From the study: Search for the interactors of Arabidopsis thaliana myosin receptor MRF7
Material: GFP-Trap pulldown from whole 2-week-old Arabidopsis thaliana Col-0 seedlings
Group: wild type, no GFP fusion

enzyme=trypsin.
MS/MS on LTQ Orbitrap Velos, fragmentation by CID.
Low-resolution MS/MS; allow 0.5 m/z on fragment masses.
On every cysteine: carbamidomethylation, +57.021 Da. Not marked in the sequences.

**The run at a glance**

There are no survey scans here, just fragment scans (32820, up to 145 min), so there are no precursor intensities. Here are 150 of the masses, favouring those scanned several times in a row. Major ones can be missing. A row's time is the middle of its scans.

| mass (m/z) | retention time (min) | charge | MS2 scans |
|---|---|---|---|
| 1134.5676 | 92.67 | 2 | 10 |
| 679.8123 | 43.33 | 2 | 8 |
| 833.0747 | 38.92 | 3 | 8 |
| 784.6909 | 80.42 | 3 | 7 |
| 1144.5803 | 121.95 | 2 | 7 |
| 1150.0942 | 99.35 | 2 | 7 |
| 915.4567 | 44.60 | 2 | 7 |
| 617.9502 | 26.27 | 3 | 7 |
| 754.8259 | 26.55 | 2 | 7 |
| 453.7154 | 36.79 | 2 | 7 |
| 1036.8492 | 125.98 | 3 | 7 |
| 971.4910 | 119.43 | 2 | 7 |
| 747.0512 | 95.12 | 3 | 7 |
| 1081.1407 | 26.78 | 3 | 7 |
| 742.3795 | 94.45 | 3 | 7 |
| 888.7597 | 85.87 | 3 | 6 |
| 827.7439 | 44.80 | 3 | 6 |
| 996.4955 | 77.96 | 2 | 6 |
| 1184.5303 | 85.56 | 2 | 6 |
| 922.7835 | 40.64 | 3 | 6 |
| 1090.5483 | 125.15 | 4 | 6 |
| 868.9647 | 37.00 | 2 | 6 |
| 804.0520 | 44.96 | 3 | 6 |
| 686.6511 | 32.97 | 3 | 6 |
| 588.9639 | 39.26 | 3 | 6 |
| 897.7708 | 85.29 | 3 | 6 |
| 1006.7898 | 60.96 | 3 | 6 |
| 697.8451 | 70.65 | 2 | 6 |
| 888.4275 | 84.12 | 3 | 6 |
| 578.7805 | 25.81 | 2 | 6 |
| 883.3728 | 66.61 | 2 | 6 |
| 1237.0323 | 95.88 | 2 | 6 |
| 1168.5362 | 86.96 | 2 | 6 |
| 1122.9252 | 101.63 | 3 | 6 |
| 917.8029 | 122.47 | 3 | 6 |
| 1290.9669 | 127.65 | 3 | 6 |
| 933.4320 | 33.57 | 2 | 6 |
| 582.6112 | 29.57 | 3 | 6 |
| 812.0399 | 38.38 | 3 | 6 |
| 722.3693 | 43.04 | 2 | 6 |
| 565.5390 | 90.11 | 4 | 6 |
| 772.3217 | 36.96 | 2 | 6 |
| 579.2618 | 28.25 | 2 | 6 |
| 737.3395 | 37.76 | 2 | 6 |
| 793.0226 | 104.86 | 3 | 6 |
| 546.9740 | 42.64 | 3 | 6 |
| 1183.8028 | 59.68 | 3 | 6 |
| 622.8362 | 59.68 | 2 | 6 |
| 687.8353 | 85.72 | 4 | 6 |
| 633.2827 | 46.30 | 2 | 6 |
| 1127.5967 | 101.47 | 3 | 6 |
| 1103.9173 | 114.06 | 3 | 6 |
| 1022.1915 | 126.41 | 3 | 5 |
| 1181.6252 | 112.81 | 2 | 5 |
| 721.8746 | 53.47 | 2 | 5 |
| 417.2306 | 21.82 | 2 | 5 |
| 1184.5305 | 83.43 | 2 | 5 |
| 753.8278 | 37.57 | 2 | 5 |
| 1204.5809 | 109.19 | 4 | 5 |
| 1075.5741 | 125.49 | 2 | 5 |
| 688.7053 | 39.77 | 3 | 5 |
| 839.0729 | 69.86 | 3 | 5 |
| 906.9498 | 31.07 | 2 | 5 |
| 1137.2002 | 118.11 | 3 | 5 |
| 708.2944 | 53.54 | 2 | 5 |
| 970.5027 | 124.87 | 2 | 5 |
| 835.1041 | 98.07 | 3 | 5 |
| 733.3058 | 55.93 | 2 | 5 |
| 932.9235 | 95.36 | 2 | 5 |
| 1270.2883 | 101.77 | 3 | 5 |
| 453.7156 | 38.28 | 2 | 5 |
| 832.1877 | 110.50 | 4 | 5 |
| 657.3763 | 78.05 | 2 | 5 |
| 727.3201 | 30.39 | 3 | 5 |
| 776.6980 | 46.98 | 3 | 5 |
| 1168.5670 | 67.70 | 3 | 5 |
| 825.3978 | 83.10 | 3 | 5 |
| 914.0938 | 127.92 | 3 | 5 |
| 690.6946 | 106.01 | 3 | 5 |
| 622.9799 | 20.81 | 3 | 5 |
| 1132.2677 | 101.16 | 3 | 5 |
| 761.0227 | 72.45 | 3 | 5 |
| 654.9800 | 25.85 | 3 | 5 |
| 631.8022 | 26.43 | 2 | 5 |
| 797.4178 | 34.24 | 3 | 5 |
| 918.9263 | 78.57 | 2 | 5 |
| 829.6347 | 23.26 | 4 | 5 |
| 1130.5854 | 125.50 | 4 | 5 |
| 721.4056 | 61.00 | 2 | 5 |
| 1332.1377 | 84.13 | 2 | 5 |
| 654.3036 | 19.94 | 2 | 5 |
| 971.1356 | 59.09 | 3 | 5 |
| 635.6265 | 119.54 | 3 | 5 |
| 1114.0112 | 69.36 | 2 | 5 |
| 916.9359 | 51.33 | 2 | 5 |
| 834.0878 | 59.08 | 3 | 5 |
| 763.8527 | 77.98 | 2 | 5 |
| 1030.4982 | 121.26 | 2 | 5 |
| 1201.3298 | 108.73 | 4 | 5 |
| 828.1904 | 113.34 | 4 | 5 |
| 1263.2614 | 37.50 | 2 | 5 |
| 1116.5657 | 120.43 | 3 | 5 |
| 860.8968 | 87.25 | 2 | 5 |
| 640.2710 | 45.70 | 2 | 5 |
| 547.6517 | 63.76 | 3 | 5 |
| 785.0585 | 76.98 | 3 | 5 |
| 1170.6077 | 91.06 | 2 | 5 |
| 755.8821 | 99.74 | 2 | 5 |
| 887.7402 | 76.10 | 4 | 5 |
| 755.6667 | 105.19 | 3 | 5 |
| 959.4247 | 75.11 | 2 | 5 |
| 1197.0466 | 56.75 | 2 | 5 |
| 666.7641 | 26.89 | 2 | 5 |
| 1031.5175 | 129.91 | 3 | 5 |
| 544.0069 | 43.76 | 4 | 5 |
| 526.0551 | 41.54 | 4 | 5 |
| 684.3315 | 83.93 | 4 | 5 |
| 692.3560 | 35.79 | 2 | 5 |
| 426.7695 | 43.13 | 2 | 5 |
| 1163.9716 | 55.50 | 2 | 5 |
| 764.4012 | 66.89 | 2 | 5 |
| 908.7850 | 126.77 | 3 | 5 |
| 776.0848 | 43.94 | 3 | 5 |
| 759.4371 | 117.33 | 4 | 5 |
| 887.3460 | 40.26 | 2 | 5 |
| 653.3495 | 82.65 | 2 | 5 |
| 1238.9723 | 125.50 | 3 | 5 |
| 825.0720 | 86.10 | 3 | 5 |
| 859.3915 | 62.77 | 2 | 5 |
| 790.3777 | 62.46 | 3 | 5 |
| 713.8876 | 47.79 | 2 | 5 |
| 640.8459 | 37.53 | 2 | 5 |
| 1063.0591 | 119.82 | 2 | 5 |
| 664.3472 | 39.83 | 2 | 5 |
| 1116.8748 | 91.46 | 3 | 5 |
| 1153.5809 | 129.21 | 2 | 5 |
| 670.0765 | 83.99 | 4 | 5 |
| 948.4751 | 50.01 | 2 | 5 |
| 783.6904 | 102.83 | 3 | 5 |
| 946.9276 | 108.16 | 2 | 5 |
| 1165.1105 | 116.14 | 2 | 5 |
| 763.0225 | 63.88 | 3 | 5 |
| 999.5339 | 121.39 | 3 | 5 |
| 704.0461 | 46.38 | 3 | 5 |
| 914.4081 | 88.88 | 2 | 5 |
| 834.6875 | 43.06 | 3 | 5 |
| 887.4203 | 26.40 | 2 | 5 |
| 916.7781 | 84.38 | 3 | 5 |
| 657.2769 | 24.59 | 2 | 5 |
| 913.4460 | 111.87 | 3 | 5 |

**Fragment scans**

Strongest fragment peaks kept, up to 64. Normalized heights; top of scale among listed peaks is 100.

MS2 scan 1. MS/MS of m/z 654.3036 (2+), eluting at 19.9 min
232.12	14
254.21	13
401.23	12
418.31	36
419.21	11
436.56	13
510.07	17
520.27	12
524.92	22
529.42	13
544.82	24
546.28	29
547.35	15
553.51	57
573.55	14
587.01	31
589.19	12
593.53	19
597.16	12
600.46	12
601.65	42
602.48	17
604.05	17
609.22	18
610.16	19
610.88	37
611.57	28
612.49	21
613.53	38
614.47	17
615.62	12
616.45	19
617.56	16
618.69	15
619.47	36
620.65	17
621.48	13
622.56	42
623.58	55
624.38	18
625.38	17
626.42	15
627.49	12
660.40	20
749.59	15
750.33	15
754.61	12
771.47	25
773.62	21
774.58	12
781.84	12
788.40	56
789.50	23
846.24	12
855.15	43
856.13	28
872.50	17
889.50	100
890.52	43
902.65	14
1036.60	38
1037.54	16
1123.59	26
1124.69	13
Ions assigned:
* 232.12 = y2
* 254.21 = b3-H2O
* 401.23 = b4-H2O or y4-NH3
* 418.31 = y4
* 520.27 = b5
* 546.28 = y5
* 610.88 = y11^2+
* 660.40 = y6
* 788.40 = y7
* 789.50 = y7 13C
* 872.50 = b8-H2O or y8-NH3
* 889.50 = y8
* 1036.60 = y9
* 1037.54 = y9 13C
* 1123.59 = y10
* 1124.69 = y10 13C
Top hit: SPSFTQNQGEGR 99%

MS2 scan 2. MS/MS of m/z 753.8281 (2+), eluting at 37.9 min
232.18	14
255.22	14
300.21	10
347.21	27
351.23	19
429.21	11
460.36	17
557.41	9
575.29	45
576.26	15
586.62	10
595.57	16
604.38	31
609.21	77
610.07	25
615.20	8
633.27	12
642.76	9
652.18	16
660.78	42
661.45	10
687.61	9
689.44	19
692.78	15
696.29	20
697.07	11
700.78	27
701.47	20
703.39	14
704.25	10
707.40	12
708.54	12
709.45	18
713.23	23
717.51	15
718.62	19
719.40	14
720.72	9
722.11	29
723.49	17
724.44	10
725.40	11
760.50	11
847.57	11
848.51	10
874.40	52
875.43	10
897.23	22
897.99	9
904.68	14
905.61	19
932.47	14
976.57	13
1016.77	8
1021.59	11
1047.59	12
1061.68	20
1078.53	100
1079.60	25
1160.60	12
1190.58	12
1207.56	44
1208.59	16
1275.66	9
Ions assigned:
* 232.18 = y2
* 300.21 = b3
* 347.21 = y3
* 429.21 = b4
* 460.36 = y4
* 575.29 = y5
* 576.26 = y5 13C
* 604.38 = y11^2+
* 615.20 = b6-H2O
* 633.27 = b6
* 660.78 = y12^2+
* 703.39 = y6
* 760.50 = y7
* 874.40 = y8
* 875.43 = y8 13C
* 932.47 = b9
* 1021.59 = y9
* 1047.59 = b10
* 1078.53 = y10
* 1079.60 = y10 13C
* 1160.60 = b11
* 1207.56 = y11
* 1208.59 = y11 13C
* 1275.66 = b12
Top hit: DAIEGM(+15.99)NGQDLDGR 99%

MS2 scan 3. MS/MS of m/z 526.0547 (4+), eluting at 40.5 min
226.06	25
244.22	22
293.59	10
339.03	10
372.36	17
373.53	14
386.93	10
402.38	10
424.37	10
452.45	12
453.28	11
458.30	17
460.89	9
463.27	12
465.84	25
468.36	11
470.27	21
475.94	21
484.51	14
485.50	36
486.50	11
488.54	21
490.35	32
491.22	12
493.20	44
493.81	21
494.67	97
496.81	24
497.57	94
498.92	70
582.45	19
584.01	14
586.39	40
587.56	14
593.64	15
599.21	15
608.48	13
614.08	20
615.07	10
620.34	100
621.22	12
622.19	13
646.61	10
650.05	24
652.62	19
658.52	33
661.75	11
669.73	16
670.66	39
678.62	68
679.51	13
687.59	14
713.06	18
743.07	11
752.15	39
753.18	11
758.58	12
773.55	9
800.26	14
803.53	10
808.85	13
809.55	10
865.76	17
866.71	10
Ions assigned:
* 244.22 = y2 or b2
* 372.36 = y3
* 485.50 = y4
* 486.50 = y4 13C
* 488.54 = b8^2+
* 586.39 = y5
* 587.56 = y5 13C
* 593.64 = b10^2+
* 620.34 = y16^3+ or b16^3+
* 650.05 = b11^2+
* 670.66 = y12^2+
* 678.62 = b12^2+
* 752.15 = y13^2+
* 758.58 = b13^2+
* 803.53 = y7
* 865.76 = b15^2+
Top hit: DKLNKYGRPLLGCTIKPK 99%

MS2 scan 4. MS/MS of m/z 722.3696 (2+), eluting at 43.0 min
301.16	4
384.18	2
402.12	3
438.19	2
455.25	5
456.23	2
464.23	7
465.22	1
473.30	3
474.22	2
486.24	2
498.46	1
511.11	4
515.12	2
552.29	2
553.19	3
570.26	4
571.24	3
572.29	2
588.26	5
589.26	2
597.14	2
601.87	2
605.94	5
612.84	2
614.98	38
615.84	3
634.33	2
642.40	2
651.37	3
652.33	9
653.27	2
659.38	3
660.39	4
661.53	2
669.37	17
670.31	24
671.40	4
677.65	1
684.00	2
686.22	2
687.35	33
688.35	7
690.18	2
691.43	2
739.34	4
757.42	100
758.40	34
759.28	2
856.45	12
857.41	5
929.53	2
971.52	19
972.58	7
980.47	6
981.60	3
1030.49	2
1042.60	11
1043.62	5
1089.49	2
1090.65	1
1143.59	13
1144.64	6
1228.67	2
Ions assigned:
* 301.16 = b3
* 402.12 = b4
* 455.25 = b5-H2O
* 464.23 = y4
* 465.22 = y4 13C
* 473.30 = b5
* 570.26 = b6-H2O
* 588.26 = b6
* 589.26 = b6 13C
* 659.38 = a7
* 660.39 = y6
* 661.53 = y6 13C
* 669.37 = b7-H2O
* 670.31 = b7-NH3
* 671.40 = b7-NH3 13C
* 687.35 = b7
* 688.35 = b7 13C
* 739.34 = y7-H2O
* 757.42 = y7
* 758.40 = y7 13C
* 856.45 = y8
* 857.41 = y8 13C
* 971.52 = y9
* 972.58 = y9 13C
* 980.47 = b10
* 981.60 = b10 13C
* 1042.60 = y10
* 1043.62 = y10 13C
* 1143.59 = y11
* 1144.64 = y11 13C
Top hit: SNVTADVPPVSETK 99%

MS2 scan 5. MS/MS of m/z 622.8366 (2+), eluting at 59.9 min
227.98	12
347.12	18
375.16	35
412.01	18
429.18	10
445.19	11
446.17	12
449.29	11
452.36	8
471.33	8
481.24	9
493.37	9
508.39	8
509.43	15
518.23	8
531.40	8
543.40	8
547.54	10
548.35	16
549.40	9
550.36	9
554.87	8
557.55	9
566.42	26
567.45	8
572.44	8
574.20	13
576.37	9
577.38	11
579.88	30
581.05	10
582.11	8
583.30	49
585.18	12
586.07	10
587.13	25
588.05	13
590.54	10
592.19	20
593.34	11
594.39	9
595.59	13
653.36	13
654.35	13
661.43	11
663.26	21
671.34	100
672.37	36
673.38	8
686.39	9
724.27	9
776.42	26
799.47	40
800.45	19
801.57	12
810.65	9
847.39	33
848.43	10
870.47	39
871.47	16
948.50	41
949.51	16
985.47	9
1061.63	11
Ions assigned:
* 227.98 = b2
* 347.12 = a3
* 375.16 = b3
* 429.18 = b4-NH3
* 445.19 = y4
* 446.17 = b4
* 509.43 = y9^2+
* 566.42 = y10^2+
* 574.20 = y5 or b5
* 653.36 = b6-H2O or y6-H2O
* 654.35 = b6-NH3 or y6-NH3
* 671.34 = y6
* 672.37 = y6 13C
* 799.47 = y7
* 870.47 = y8
* 871.47 = y8 13C
* 985.47 = b9
Top hit: (+42.01)-ANFAKPENALK 99%

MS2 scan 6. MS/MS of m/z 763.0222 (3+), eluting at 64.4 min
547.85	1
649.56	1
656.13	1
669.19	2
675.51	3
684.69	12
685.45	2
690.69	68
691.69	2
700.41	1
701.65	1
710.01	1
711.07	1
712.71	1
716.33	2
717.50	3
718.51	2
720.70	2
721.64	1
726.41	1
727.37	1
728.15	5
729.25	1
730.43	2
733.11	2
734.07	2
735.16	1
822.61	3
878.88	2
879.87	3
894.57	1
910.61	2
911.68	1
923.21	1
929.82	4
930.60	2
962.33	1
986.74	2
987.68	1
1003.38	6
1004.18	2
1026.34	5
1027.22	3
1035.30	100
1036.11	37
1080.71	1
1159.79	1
Ions assigned:
* 675.51 = y13^2+
* 684.69 = y19-H2O^3+ or y19-NH3^3+
* 690.69 = y19^3+
* 822.61 = y15^2+
* 929.82 = y17^2+
* 986.74 = y18^2+
* 1035.30 = y19^2+
Top hit: AM(+15.99)PNTLM(+15.99)FRPADGNETAGAYK 90%

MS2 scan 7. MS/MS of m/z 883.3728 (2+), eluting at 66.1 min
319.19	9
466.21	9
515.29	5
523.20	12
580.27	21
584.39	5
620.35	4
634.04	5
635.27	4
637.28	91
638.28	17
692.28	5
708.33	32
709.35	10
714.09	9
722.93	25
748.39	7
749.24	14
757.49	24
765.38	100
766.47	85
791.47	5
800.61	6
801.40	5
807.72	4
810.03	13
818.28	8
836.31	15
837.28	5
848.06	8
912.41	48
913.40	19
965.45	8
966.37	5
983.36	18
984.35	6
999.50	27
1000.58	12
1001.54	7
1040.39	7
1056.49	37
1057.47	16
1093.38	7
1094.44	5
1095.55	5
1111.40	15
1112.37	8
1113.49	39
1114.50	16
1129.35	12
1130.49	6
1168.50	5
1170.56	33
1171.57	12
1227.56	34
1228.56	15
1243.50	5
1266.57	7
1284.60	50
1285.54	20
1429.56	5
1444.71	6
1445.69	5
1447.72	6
Ions assigned:
* 319.19 = y3
* 466.21 = y4
* 523.20 = y5
* 580.27 = y6
* 620.35 = y7-NH3
* 637.28 = y7
* 638.28 = y7 13C
* 692.28 = b8-H2O
* 708.33 = y8
* 709.35 = y8 13C
* 722.93 = y17^2+
* 748.39 = y9-NH3
* 749.24 = b9-H2O
* 757.49 = y18-H2O^2+
* 765.38 = y9
* 810.03 = y19^2+
* 836.31 = b10-H2O
* 837.28 = b10-H2O 13C
* 912.41 = y10
* 913.40 = y10 13C
* 983.36 = b11-H2O
* 984.35 = b11-H2O 13C
* 999.50 = y11
* 1000.58 = y11 13C
* 1040.39 = b12-H2O
* 1056.49 = y12
* 1057.47 = y12 13C
* 1095.55 = y13-H2O
* 1111.40 = b13-H2O
* 1112.37 = b13-H2O 13C
* 1113.49 = y13
* 1114.50 = y13 13C
* 1129.35 = b13
* 1130.49 = b13 13C
* 1168.50 = b14-H2O
* 1170.56 = y14
* 1171.57 = y14 13C
* 1227.56 = y15
* 1228.56 = y15 13C
* 1243.50 = b15
* 1266.57 = y16-H2O
* 1284.60 = y16
* 1285.54 = y16 13C
* 1429.56 = b17-H2O
* 1444.71 = y17
* 1445.69 = y17 13C
* 1447.72 = b17
Top hit: FSSCGGGGGSFGAGGGFGSR 99%

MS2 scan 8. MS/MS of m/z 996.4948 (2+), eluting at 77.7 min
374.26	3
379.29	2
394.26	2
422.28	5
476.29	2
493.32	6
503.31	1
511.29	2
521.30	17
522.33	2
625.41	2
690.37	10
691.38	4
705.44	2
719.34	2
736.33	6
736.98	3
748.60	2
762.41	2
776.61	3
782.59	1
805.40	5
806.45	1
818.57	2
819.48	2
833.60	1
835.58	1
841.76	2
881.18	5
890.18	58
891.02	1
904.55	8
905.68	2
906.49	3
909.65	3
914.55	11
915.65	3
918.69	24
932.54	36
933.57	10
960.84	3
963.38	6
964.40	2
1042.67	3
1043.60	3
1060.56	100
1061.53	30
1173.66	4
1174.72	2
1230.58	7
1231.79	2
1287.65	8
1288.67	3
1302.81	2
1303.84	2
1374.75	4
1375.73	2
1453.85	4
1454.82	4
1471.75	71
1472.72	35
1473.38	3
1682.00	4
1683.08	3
Ions assigned:
* 374.26 = y3
* 493.32 = a6
* 503.31 = b6-H2O
* 521.30 = b6
* 522.33 = b6 13C
* 690.37 = y6
* 691.38 = y6 13C
* 705.44 = b8
* 736.33 = y15^2+
* 762.41 = b9
* 805.40 = y7
* 806.45 = y7 13C
* 819.48 = b10
* 890.18 = y18^2+
* 904.55 = a11
* 906.49 = y8
* 914.55 = b11-H2O
* 915.65 = b11-H2O 13C
* 918.69 = y19^2+
* 932.54 = b11
* 933.57 = b11 13C
* 963.38 = y9
* 964.40 = y9 13C
* 1060.56 = y10
* 1061.53 = y10 13C
* 1173.66 = y11
* 1174.72 = y11 13C
* 1230.58 = y12
* 1287.65 = y13
* 1288.67 = y13 13C
* 1302.81 = b15
* 1303.84 = b15 13C
* 1374.75 = y14
* 1375.73 = y14 13C
* 1453.85 = y15-H2O
* 1454.82 = y15-NH3
* 1471.75 = y15
* 1472.72 = y15 13C
* 1682.00 = y17
* 1683.08 = y17 13C
Top hit: VGGPPLPSGGLPGTDNSDQAR 99%

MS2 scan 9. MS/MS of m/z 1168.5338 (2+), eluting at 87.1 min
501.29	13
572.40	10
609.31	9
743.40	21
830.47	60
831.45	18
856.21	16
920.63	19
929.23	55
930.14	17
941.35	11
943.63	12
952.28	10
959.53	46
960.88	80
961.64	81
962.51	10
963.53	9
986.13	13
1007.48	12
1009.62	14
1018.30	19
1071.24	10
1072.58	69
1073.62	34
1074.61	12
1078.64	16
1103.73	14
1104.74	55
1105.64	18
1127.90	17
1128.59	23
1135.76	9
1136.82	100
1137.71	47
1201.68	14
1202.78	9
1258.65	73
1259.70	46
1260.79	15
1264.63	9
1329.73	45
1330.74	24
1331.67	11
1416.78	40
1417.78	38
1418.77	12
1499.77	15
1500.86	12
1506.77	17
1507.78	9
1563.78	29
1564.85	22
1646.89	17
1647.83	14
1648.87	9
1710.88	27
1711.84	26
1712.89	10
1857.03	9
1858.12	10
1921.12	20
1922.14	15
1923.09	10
Ions assigned:
* 501.29 = y5
* 572.40 = y6
* 609.31 = b6-NH3
* 743.40 = y8
* 830.47 = y9
* 831.45 = y9 13C
* 856.21 = y17^2+
* 920.63 = b8
* 959.53 = y10
* 960.88 = y19^2+
* 1007.48 = b9
* 1018.30 = y20^2+
* 1072.58 = y11
* 1073.62 = y11 13C
* 1078.64 = b10
* 1201.68 = y12
* 1202.78 = y12 13C
* 1258.65 = y13
* 1259.70 = y13 13C
* 1264.63 = b12
* 1329.73 = y14
* 1330.74 = y14 13C
* 1416.78 = y15
* 1417.78 = y15 13C
* 1506.77 = b14
* 1507.78 = b14 13C
* 1563.78 = y16
* 1564.85 = y16 13C
* 1710.88 = y17
* 1711.84 = y17 13C
Top hit: MGINPIM(+15.99)M(+15.99)SAGELESGNAGEPAK 99%

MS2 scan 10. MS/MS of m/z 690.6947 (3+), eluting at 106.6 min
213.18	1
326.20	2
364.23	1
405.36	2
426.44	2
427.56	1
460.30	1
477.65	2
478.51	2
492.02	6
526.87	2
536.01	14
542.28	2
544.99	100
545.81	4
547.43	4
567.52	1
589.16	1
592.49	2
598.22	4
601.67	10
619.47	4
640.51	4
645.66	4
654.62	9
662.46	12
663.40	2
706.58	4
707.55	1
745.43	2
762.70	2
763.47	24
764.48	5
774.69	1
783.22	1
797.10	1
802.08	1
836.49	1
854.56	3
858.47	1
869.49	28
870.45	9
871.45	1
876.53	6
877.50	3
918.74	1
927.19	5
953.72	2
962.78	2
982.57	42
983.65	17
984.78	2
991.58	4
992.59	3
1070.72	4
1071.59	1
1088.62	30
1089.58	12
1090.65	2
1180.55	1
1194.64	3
Ions assigned:
* 492.02 = b8^2+
* 536.01 = y10-H2O^2+
* 544.99 = y10^2+
* 547.43 = y5
* 601.67 = y11^2+
* 619.47 = b5
* 654.62 = b11^2+
* 662.46 = y6
* 663.40 = y6 13C
* 706.58 = b6
* 707.55 = b6 13C
* 762.70 = b13^2+
* 763.47 = y7
* 764.48 = y7 13C
* 869.49 = b7
* 876.53 = y8
* 877.50 = y8 13C
* 927.19 = b16^2+
* 982.57 = b8
* 983.65 = b8 13C
* 991.58 = y9
* 992.59 = y9 13C
* 1088.62 = y10
* 1089.58 = y10 13C
* 1194.64 = b10
Top hit: KFETLSYLPDLTDSELAK 99%

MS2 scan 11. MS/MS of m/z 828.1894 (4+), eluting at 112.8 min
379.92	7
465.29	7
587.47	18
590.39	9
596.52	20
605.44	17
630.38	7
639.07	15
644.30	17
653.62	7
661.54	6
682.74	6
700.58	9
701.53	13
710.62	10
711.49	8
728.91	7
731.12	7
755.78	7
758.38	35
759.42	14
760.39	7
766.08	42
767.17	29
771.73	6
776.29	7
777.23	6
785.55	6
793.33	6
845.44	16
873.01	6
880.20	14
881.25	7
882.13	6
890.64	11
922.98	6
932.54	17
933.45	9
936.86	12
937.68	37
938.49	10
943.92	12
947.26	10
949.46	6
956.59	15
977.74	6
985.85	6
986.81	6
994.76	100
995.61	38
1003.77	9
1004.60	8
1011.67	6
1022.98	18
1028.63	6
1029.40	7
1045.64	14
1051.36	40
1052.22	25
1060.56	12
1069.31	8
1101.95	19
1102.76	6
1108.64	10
Ions assigned:
* 379.92 = y7^2+
* 465.29 = b4
* 587.47 = y11^2+ or y16^3+
* 590.39 = y5
* 605.44 = b11^2+
* 644.30 = y6-NH3 or y12^2+
* 661.54 = y6
* 700.58 = y13^2+
* 758.38 = y7
* 759.42 = y7 13C
* 766.08 = y14^2+
* 845.44 = y8
* 880.20 = y16^2+
* 890.64 = b16^2+
* 932.54 = y9
* 933.45 = y9 13C
* 994.76 = y18^2+
* 1003.77 = b18-H2O^2+
* 1045.64 = y10
* 1051.36 = y19^2+
* 1069.31 = b19^2+
* 1101.95 = y20^2+
* 1108.64 = b10
Top hit: IITHPNFNGNTLDNDIMLIKLSSPATLNSR 99%

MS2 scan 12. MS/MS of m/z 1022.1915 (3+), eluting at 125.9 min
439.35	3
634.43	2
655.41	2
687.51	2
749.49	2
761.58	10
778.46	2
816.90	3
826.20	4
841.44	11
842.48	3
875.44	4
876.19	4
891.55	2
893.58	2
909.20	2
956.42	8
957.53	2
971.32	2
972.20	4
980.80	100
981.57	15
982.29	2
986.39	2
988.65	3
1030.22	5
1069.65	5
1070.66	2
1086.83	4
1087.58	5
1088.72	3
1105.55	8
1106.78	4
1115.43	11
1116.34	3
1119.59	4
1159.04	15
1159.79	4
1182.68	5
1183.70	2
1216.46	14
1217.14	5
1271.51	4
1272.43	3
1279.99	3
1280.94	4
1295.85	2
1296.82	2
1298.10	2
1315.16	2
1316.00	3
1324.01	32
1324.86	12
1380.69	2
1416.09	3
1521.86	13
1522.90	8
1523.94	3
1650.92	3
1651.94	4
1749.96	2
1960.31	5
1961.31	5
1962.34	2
Ions assigned:
* 634.43 = b6
* 655.41 = y5
* 749.49 = b7
* 761.58 = y13^2+
* 826.20 = y14^2+
* 841.44 = y7
* 842.48 = y7 13C
* 893.58 = b9
* 956.42 = y8
* 957.53 = y8 13C
* 980.80 = y17^2+
* 988.65 = b10-H2O
* 1030.22 = y18^2+
* 1069.65 = y9
* 1070.66 = y9 13C
* 1086.83 = y19^2+
* 1087.58 = b11-H2O
* 1088.72 = b11-H2O 13C
* 1105.55 = b11
* 1115.43 = y20^2+
* 1159.04 = y21^2+
* 1182.68 = y10
* 1183.70 = y10 13C
* 1216.46 = y22^2+
* 1295.85 = y11
* 1324.01 = y24^2+
* 1416.09 = y26^2+
* 1521.86 = y13
* 1522.90 = y13 13C
* 1650.92 = y14
* 1651.94 = y14 13C
* 1749.96 = y15
Top hit: YAAISQDSGLVPIVEPEILLDGEHDIDR 99%

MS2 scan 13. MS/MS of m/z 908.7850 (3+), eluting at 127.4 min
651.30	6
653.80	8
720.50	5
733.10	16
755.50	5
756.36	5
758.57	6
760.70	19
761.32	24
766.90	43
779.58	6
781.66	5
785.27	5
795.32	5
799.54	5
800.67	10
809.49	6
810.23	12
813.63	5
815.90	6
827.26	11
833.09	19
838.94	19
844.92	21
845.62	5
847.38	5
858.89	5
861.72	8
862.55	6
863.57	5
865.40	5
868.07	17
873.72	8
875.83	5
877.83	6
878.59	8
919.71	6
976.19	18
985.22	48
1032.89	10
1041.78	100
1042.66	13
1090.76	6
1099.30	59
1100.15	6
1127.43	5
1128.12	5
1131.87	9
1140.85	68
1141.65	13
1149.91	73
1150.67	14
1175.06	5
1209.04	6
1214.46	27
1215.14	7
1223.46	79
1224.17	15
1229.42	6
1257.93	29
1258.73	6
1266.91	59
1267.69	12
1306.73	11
Ions assigned:
* 653.80 = b12^2+
* 733.10 = b20^3+
* 756.36 = y7
* 766.90 = b21^3+
* 827.26 = b15^2+
* 844.92 = b23^3+
* 976.19 = b18-H2O^2+
* 985.22 = b18^2+
* 1041.78 = b19^2+
* 1099.30 = b20^2+
* 1140.85 = b21-H2O^2+
* 1149.91 = b21^2+
* 1223.46 = b22^2+
* 1266.91 = b23^2+
* 1306.73 = b12
Top hit: GPLNNWATHLSDPLHTTIIDTFSSS 98%

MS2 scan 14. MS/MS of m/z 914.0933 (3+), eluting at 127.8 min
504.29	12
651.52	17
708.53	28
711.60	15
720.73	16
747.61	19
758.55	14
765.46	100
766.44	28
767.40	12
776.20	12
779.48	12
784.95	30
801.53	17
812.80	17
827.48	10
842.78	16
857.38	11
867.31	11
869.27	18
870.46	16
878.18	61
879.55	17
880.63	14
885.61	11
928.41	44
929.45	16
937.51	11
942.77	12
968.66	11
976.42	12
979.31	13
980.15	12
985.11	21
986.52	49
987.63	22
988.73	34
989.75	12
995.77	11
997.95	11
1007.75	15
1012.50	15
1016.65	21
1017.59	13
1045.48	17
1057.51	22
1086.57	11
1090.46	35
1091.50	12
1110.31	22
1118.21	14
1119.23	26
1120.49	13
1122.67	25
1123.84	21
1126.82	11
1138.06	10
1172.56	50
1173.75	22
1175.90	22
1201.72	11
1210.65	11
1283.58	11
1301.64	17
Ions assigned:
* 504.29 = y4
* 651.52 = y11^2+ or y5
* 765.46 = y7
* 766.44 = y7 13C
* 784.95 = b13^2+
* 878.18 = y15^2+
* 928.41 = y8 or y16^2+
* 986.52 = b8
* 987.63 = b8 13C
* 988.73 = b16^2+
* 1045.48 = b18^2+
* 1057.51 = y9
* 1119.23 = b19^2+
* 1172.56 = y10
* 1173.75 = y10 13C
* 1283.58 = b22^2+ or y11-H2O
* 1301.64 = y11
Top hit: VTVFHWDTPQDLEDEYGGFLSER 99%

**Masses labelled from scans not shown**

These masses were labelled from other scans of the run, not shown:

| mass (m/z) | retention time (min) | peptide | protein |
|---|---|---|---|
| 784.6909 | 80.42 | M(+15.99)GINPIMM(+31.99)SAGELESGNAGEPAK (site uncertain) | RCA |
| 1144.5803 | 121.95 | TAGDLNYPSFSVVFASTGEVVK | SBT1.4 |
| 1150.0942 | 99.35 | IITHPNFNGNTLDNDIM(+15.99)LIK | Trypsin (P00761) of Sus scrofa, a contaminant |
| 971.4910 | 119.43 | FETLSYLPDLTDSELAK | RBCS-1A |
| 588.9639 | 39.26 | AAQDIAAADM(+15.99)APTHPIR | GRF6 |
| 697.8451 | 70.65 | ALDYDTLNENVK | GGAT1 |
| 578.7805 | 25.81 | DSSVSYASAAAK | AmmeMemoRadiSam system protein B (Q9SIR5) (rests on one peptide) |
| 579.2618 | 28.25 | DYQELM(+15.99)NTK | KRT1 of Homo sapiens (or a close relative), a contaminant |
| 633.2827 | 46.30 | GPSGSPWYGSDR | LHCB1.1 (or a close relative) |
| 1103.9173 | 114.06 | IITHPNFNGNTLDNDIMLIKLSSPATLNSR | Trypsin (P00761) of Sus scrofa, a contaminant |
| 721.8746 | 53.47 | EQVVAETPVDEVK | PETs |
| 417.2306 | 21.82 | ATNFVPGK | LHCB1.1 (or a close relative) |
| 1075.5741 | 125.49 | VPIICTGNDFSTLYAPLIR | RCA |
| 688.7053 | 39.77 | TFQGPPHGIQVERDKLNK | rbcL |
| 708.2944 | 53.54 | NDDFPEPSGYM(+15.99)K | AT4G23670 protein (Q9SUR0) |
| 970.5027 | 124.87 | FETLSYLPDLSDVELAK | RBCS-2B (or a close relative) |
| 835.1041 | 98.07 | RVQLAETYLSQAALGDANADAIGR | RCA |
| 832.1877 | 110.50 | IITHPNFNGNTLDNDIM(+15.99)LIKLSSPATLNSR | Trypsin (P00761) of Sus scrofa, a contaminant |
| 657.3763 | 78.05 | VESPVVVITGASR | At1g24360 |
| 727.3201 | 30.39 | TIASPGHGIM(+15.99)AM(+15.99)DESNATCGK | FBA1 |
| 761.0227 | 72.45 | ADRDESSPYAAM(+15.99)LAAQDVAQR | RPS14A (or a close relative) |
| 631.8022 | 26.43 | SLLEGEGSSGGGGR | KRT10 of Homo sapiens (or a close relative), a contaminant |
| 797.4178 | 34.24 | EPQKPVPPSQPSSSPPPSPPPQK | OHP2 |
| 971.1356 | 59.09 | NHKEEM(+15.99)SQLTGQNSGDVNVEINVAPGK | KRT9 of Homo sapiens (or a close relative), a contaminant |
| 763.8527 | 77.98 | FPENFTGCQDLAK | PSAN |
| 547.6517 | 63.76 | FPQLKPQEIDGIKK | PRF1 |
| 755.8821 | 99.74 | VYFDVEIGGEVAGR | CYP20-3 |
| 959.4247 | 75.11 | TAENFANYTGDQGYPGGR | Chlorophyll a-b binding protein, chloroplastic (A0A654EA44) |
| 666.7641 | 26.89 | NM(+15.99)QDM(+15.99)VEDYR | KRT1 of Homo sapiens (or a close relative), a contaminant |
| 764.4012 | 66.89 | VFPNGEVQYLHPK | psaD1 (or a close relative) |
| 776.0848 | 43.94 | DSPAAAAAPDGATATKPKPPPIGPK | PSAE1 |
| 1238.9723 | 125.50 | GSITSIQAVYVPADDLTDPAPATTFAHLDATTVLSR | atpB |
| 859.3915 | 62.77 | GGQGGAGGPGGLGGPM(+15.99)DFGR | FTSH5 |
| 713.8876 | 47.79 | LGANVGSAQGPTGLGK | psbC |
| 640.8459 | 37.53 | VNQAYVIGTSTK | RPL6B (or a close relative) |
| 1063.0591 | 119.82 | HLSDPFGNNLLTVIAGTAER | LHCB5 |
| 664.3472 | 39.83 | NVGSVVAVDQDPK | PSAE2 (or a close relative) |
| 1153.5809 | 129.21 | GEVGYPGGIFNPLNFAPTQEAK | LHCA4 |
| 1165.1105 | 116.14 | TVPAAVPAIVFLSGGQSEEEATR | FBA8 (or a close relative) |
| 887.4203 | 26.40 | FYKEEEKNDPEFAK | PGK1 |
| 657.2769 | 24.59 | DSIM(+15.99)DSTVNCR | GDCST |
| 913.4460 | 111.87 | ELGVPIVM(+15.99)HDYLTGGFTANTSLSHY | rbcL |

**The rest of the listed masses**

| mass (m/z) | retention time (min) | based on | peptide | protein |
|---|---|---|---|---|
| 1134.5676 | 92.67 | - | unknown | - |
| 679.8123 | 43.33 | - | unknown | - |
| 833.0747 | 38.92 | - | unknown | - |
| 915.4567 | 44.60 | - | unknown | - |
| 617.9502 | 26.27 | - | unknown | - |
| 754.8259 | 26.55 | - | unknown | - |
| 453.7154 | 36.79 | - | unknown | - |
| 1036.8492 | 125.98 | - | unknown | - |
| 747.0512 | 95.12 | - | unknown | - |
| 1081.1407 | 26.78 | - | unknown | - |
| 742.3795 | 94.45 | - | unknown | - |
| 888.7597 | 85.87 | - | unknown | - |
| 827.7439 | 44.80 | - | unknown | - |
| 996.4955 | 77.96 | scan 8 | VGGPPLPSGGLPGTDNSDQAR | PSBQ2 |
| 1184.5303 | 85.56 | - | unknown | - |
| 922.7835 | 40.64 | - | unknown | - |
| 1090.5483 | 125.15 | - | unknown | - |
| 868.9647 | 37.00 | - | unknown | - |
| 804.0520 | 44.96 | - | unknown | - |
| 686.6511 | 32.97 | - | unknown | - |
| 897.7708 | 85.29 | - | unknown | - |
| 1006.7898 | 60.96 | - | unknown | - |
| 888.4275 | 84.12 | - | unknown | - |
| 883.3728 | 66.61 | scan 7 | FSSCGGGGGSFGAGGGFGSR | KRT1 of Homo sapiens (or a close relative), a contaminant |
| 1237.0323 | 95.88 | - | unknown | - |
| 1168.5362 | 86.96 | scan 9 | MGINPIM(+15.99)M(+15.99)SAGELESGNAGEPAK | RCA |
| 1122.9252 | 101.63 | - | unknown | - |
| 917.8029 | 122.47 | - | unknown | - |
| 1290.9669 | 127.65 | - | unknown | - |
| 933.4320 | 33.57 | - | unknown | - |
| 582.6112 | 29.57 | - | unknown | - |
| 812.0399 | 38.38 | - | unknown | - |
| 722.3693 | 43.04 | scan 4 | SNVTADVPPVSETK | THF1 |
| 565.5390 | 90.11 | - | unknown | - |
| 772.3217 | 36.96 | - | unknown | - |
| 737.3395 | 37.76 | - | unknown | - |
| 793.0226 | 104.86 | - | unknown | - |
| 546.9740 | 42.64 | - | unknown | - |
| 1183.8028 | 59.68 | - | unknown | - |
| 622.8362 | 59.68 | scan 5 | (+42.01)-ANFAKPENALK | TIF3A1 |
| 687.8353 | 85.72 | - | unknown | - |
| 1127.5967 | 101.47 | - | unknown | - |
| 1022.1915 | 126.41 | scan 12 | YAAISQDSGLVPIVEPEILLDGEHDIDR | FBA2 |
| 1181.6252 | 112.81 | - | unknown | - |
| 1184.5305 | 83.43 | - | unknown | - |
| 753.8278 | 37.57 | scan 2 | DAIEGM(+15.99)NGQDLDGR | RBG7 |
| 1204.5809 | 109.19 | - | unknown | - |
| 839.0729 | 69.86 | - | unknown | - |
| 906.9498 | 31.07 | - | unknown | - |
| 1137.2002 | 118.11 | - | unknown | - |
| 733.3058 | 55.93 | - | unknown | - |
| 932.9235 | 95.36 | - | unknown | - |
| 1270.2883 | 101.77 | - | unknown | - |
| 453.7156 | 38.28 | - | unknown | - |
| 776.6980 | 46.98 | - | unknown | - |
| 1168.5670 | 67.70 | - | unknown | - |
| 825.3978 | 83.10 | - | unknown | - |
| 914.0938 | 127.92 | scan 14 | VTVFHWDTPQDLEDEYGGFLSER | BGLU23 |
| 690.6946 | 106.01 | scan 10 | KFETLSYLPDLTDSELAK | RBCS-1A |
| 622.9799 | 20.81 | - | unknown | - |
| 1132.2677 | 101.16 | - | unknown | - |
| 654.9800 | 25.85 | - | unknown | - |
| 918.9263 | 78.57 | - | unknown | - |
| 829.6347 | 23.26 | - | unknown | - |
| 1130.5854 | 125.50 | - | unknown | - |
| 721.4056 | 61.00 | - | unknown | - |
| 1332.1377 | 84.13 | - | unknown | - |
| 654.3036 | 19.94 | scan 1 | SPSFTQNQGEGR | SOQ1 |
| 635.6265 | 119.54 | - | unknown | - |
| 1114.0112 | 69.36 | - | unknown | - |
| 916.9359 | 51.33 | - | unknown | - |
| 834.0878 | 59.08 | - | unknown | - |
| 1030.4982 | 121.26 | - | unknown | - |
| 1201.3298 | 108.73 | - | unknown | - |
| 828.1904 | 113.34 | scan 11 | IITHPNFNGNTLDNDIMLIKLSSPATLNSR | Trypsin (P00761) of Sus scrofa, a contaminant |
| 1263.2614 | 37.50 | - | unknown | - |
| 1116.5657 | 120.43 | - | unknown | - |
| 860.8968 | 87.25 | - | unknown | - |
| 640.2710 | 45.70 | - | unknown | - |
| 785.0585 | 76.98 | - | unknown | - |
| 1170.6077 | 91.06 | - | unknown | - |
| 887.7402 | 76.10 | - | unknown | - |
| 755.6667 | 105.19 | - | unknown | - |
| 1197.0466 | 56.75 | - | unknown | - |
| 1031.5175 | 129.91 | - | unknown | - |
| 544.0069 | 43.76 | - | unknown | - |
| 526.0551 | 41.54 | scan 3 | DKLNKYGRPLLGCTIKPK | rbcL |
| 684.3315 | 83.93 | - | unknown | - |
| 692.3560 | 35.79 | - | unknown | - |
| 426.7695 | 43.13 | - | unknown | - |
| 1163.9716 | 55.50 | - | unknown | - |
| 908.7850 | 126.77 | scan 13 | GPLNNWATHLSDPLHTTIIDTFSSS | LHCB4.1 (or a close relative) |
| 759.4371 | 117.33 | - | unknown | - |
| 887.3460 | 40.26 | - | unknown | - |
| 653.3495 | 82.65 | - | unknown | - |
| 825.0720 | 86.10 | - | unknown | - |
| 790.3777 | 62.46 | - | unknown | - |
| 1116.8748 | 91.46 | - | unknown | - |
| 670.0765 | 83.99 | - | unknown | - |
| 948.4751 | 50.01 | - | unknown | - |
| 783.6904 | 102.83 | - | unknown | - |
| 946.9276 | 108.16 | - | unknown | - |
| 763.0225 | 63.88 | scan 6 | AM(+15.99)PNTLM(+15.99)FRPADGNETAGAYK | TKL-1 |
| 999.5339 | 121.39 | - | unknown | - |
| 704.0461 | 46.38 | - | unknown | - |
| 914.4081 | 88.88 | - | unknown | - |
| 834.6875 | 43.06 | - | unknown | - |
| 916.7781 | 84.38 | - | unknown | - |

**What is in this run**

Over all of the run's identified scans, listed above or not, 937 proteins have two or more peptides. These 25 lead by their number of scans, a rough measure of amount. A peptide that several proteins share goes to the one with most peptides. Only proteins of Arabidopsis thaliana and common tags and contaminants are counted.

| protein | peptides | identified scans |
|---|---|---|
| Ribulose bisphosphate carboxylase large chain (rbcL, O03042) | 73 | 442 |
| Trypsin (P00761, Sus scrofa), a common contaminant | 43 | 385 |
| Keratin, type II cytoskeletal 1 (KRT1, P04264, Homo sapiens), a common contaminant | 53 | 189 |
| ATP synthase subunit beta, chloroplastic (atpB, P19366) | 47 | 169 |
| Ribulose bisphosphate carboxylase/oxygenase activase, chloroplastic (RCA, P10896) | 41 | 132 |
| Keratin, type I cytoskeletal 10 (KRT10, P13645, Homo sapiens), a common contaminant | 44 | 125 |
| Ribulose bisphosphate carboxylase small subunit 2B, chloroplastic (RBCS-2B, P10797) (or a close relative) | 24 | 121 |
| Keratin, type II cytoskeletal 2 epidermal (KRT2, P35908, Homo sapiens), a common contaminant | 47 | 112 |
| ATP synthase subunit alpha, chloroplastic (atpA, P56757) | 38 | 103 |
| Keratin, type I cytoskeletal 9 (KRT9, P35527, Homo sapiens), a common contaminant | 37 | 99 |
| Transketolase-1, chloroplastic (TKL-1, Q8RWV0) | 34 | 80 |
| 5-methyltetrahydropteroyltriglutamate--homocysteine methyltransferase 1 (MS1, O50008) | 35 | 76 |
| Phosphoglycerate kinase 1, chloroplastic (PGK1, Q9LD57) | 30 | 75 |
| Glyceraldehyde-3-phosphate dehydrogenase GAPC2, cytosolic (GAPC2, Q9FX54) | 24 | 69 |
| Beta carbonic anhydrase 2, chloroplastic (BCA2, P42737) | 19 | 69 |
| Glyceraldehyde-3-phosphate dehydrogenase GAPA1, chloroplastic (GAPA1, P25856) | 30 | 68 |
| Fructose-bisphosphate aldolase 2, chloroplastic (FBA2, Q944G9) | 21 | 67 |
| Glyceraldehyde-3-phosphate dehydrogenase GAPB, chloroplastic (GAPB, P25857) | 22 | 66 |
| Chlorophyll a-b binding protein 2, chloroplastic (LHCB1.1, P0CJ48) (or a close relative) | 21 | 63 |
| Subtilisin-like protease SBT1.4 (SBT1.4, Q9LVJ1) | 20 | 60 |
| Glutamine synthetase, chloroplastic/mitochondrial (GLN2, Q43127) | 23 | 59 |
| Chlorophyll a-b binding protein CP26, chloroplastic (LHCB5, Q9XF89) | 15 | 57 |
| Chaperone protein ClpC1, chloroplastic (CLPC1, Q9FI56) | 30 | 56 |
| Cytochrome f (petA, P56771) | 18 | 56 |
| Ferredoxin-dependent glutamate synthase 1, chloroplastic/mitochondrial (GLU1, Q9ZNZ7) | 33 | 55 |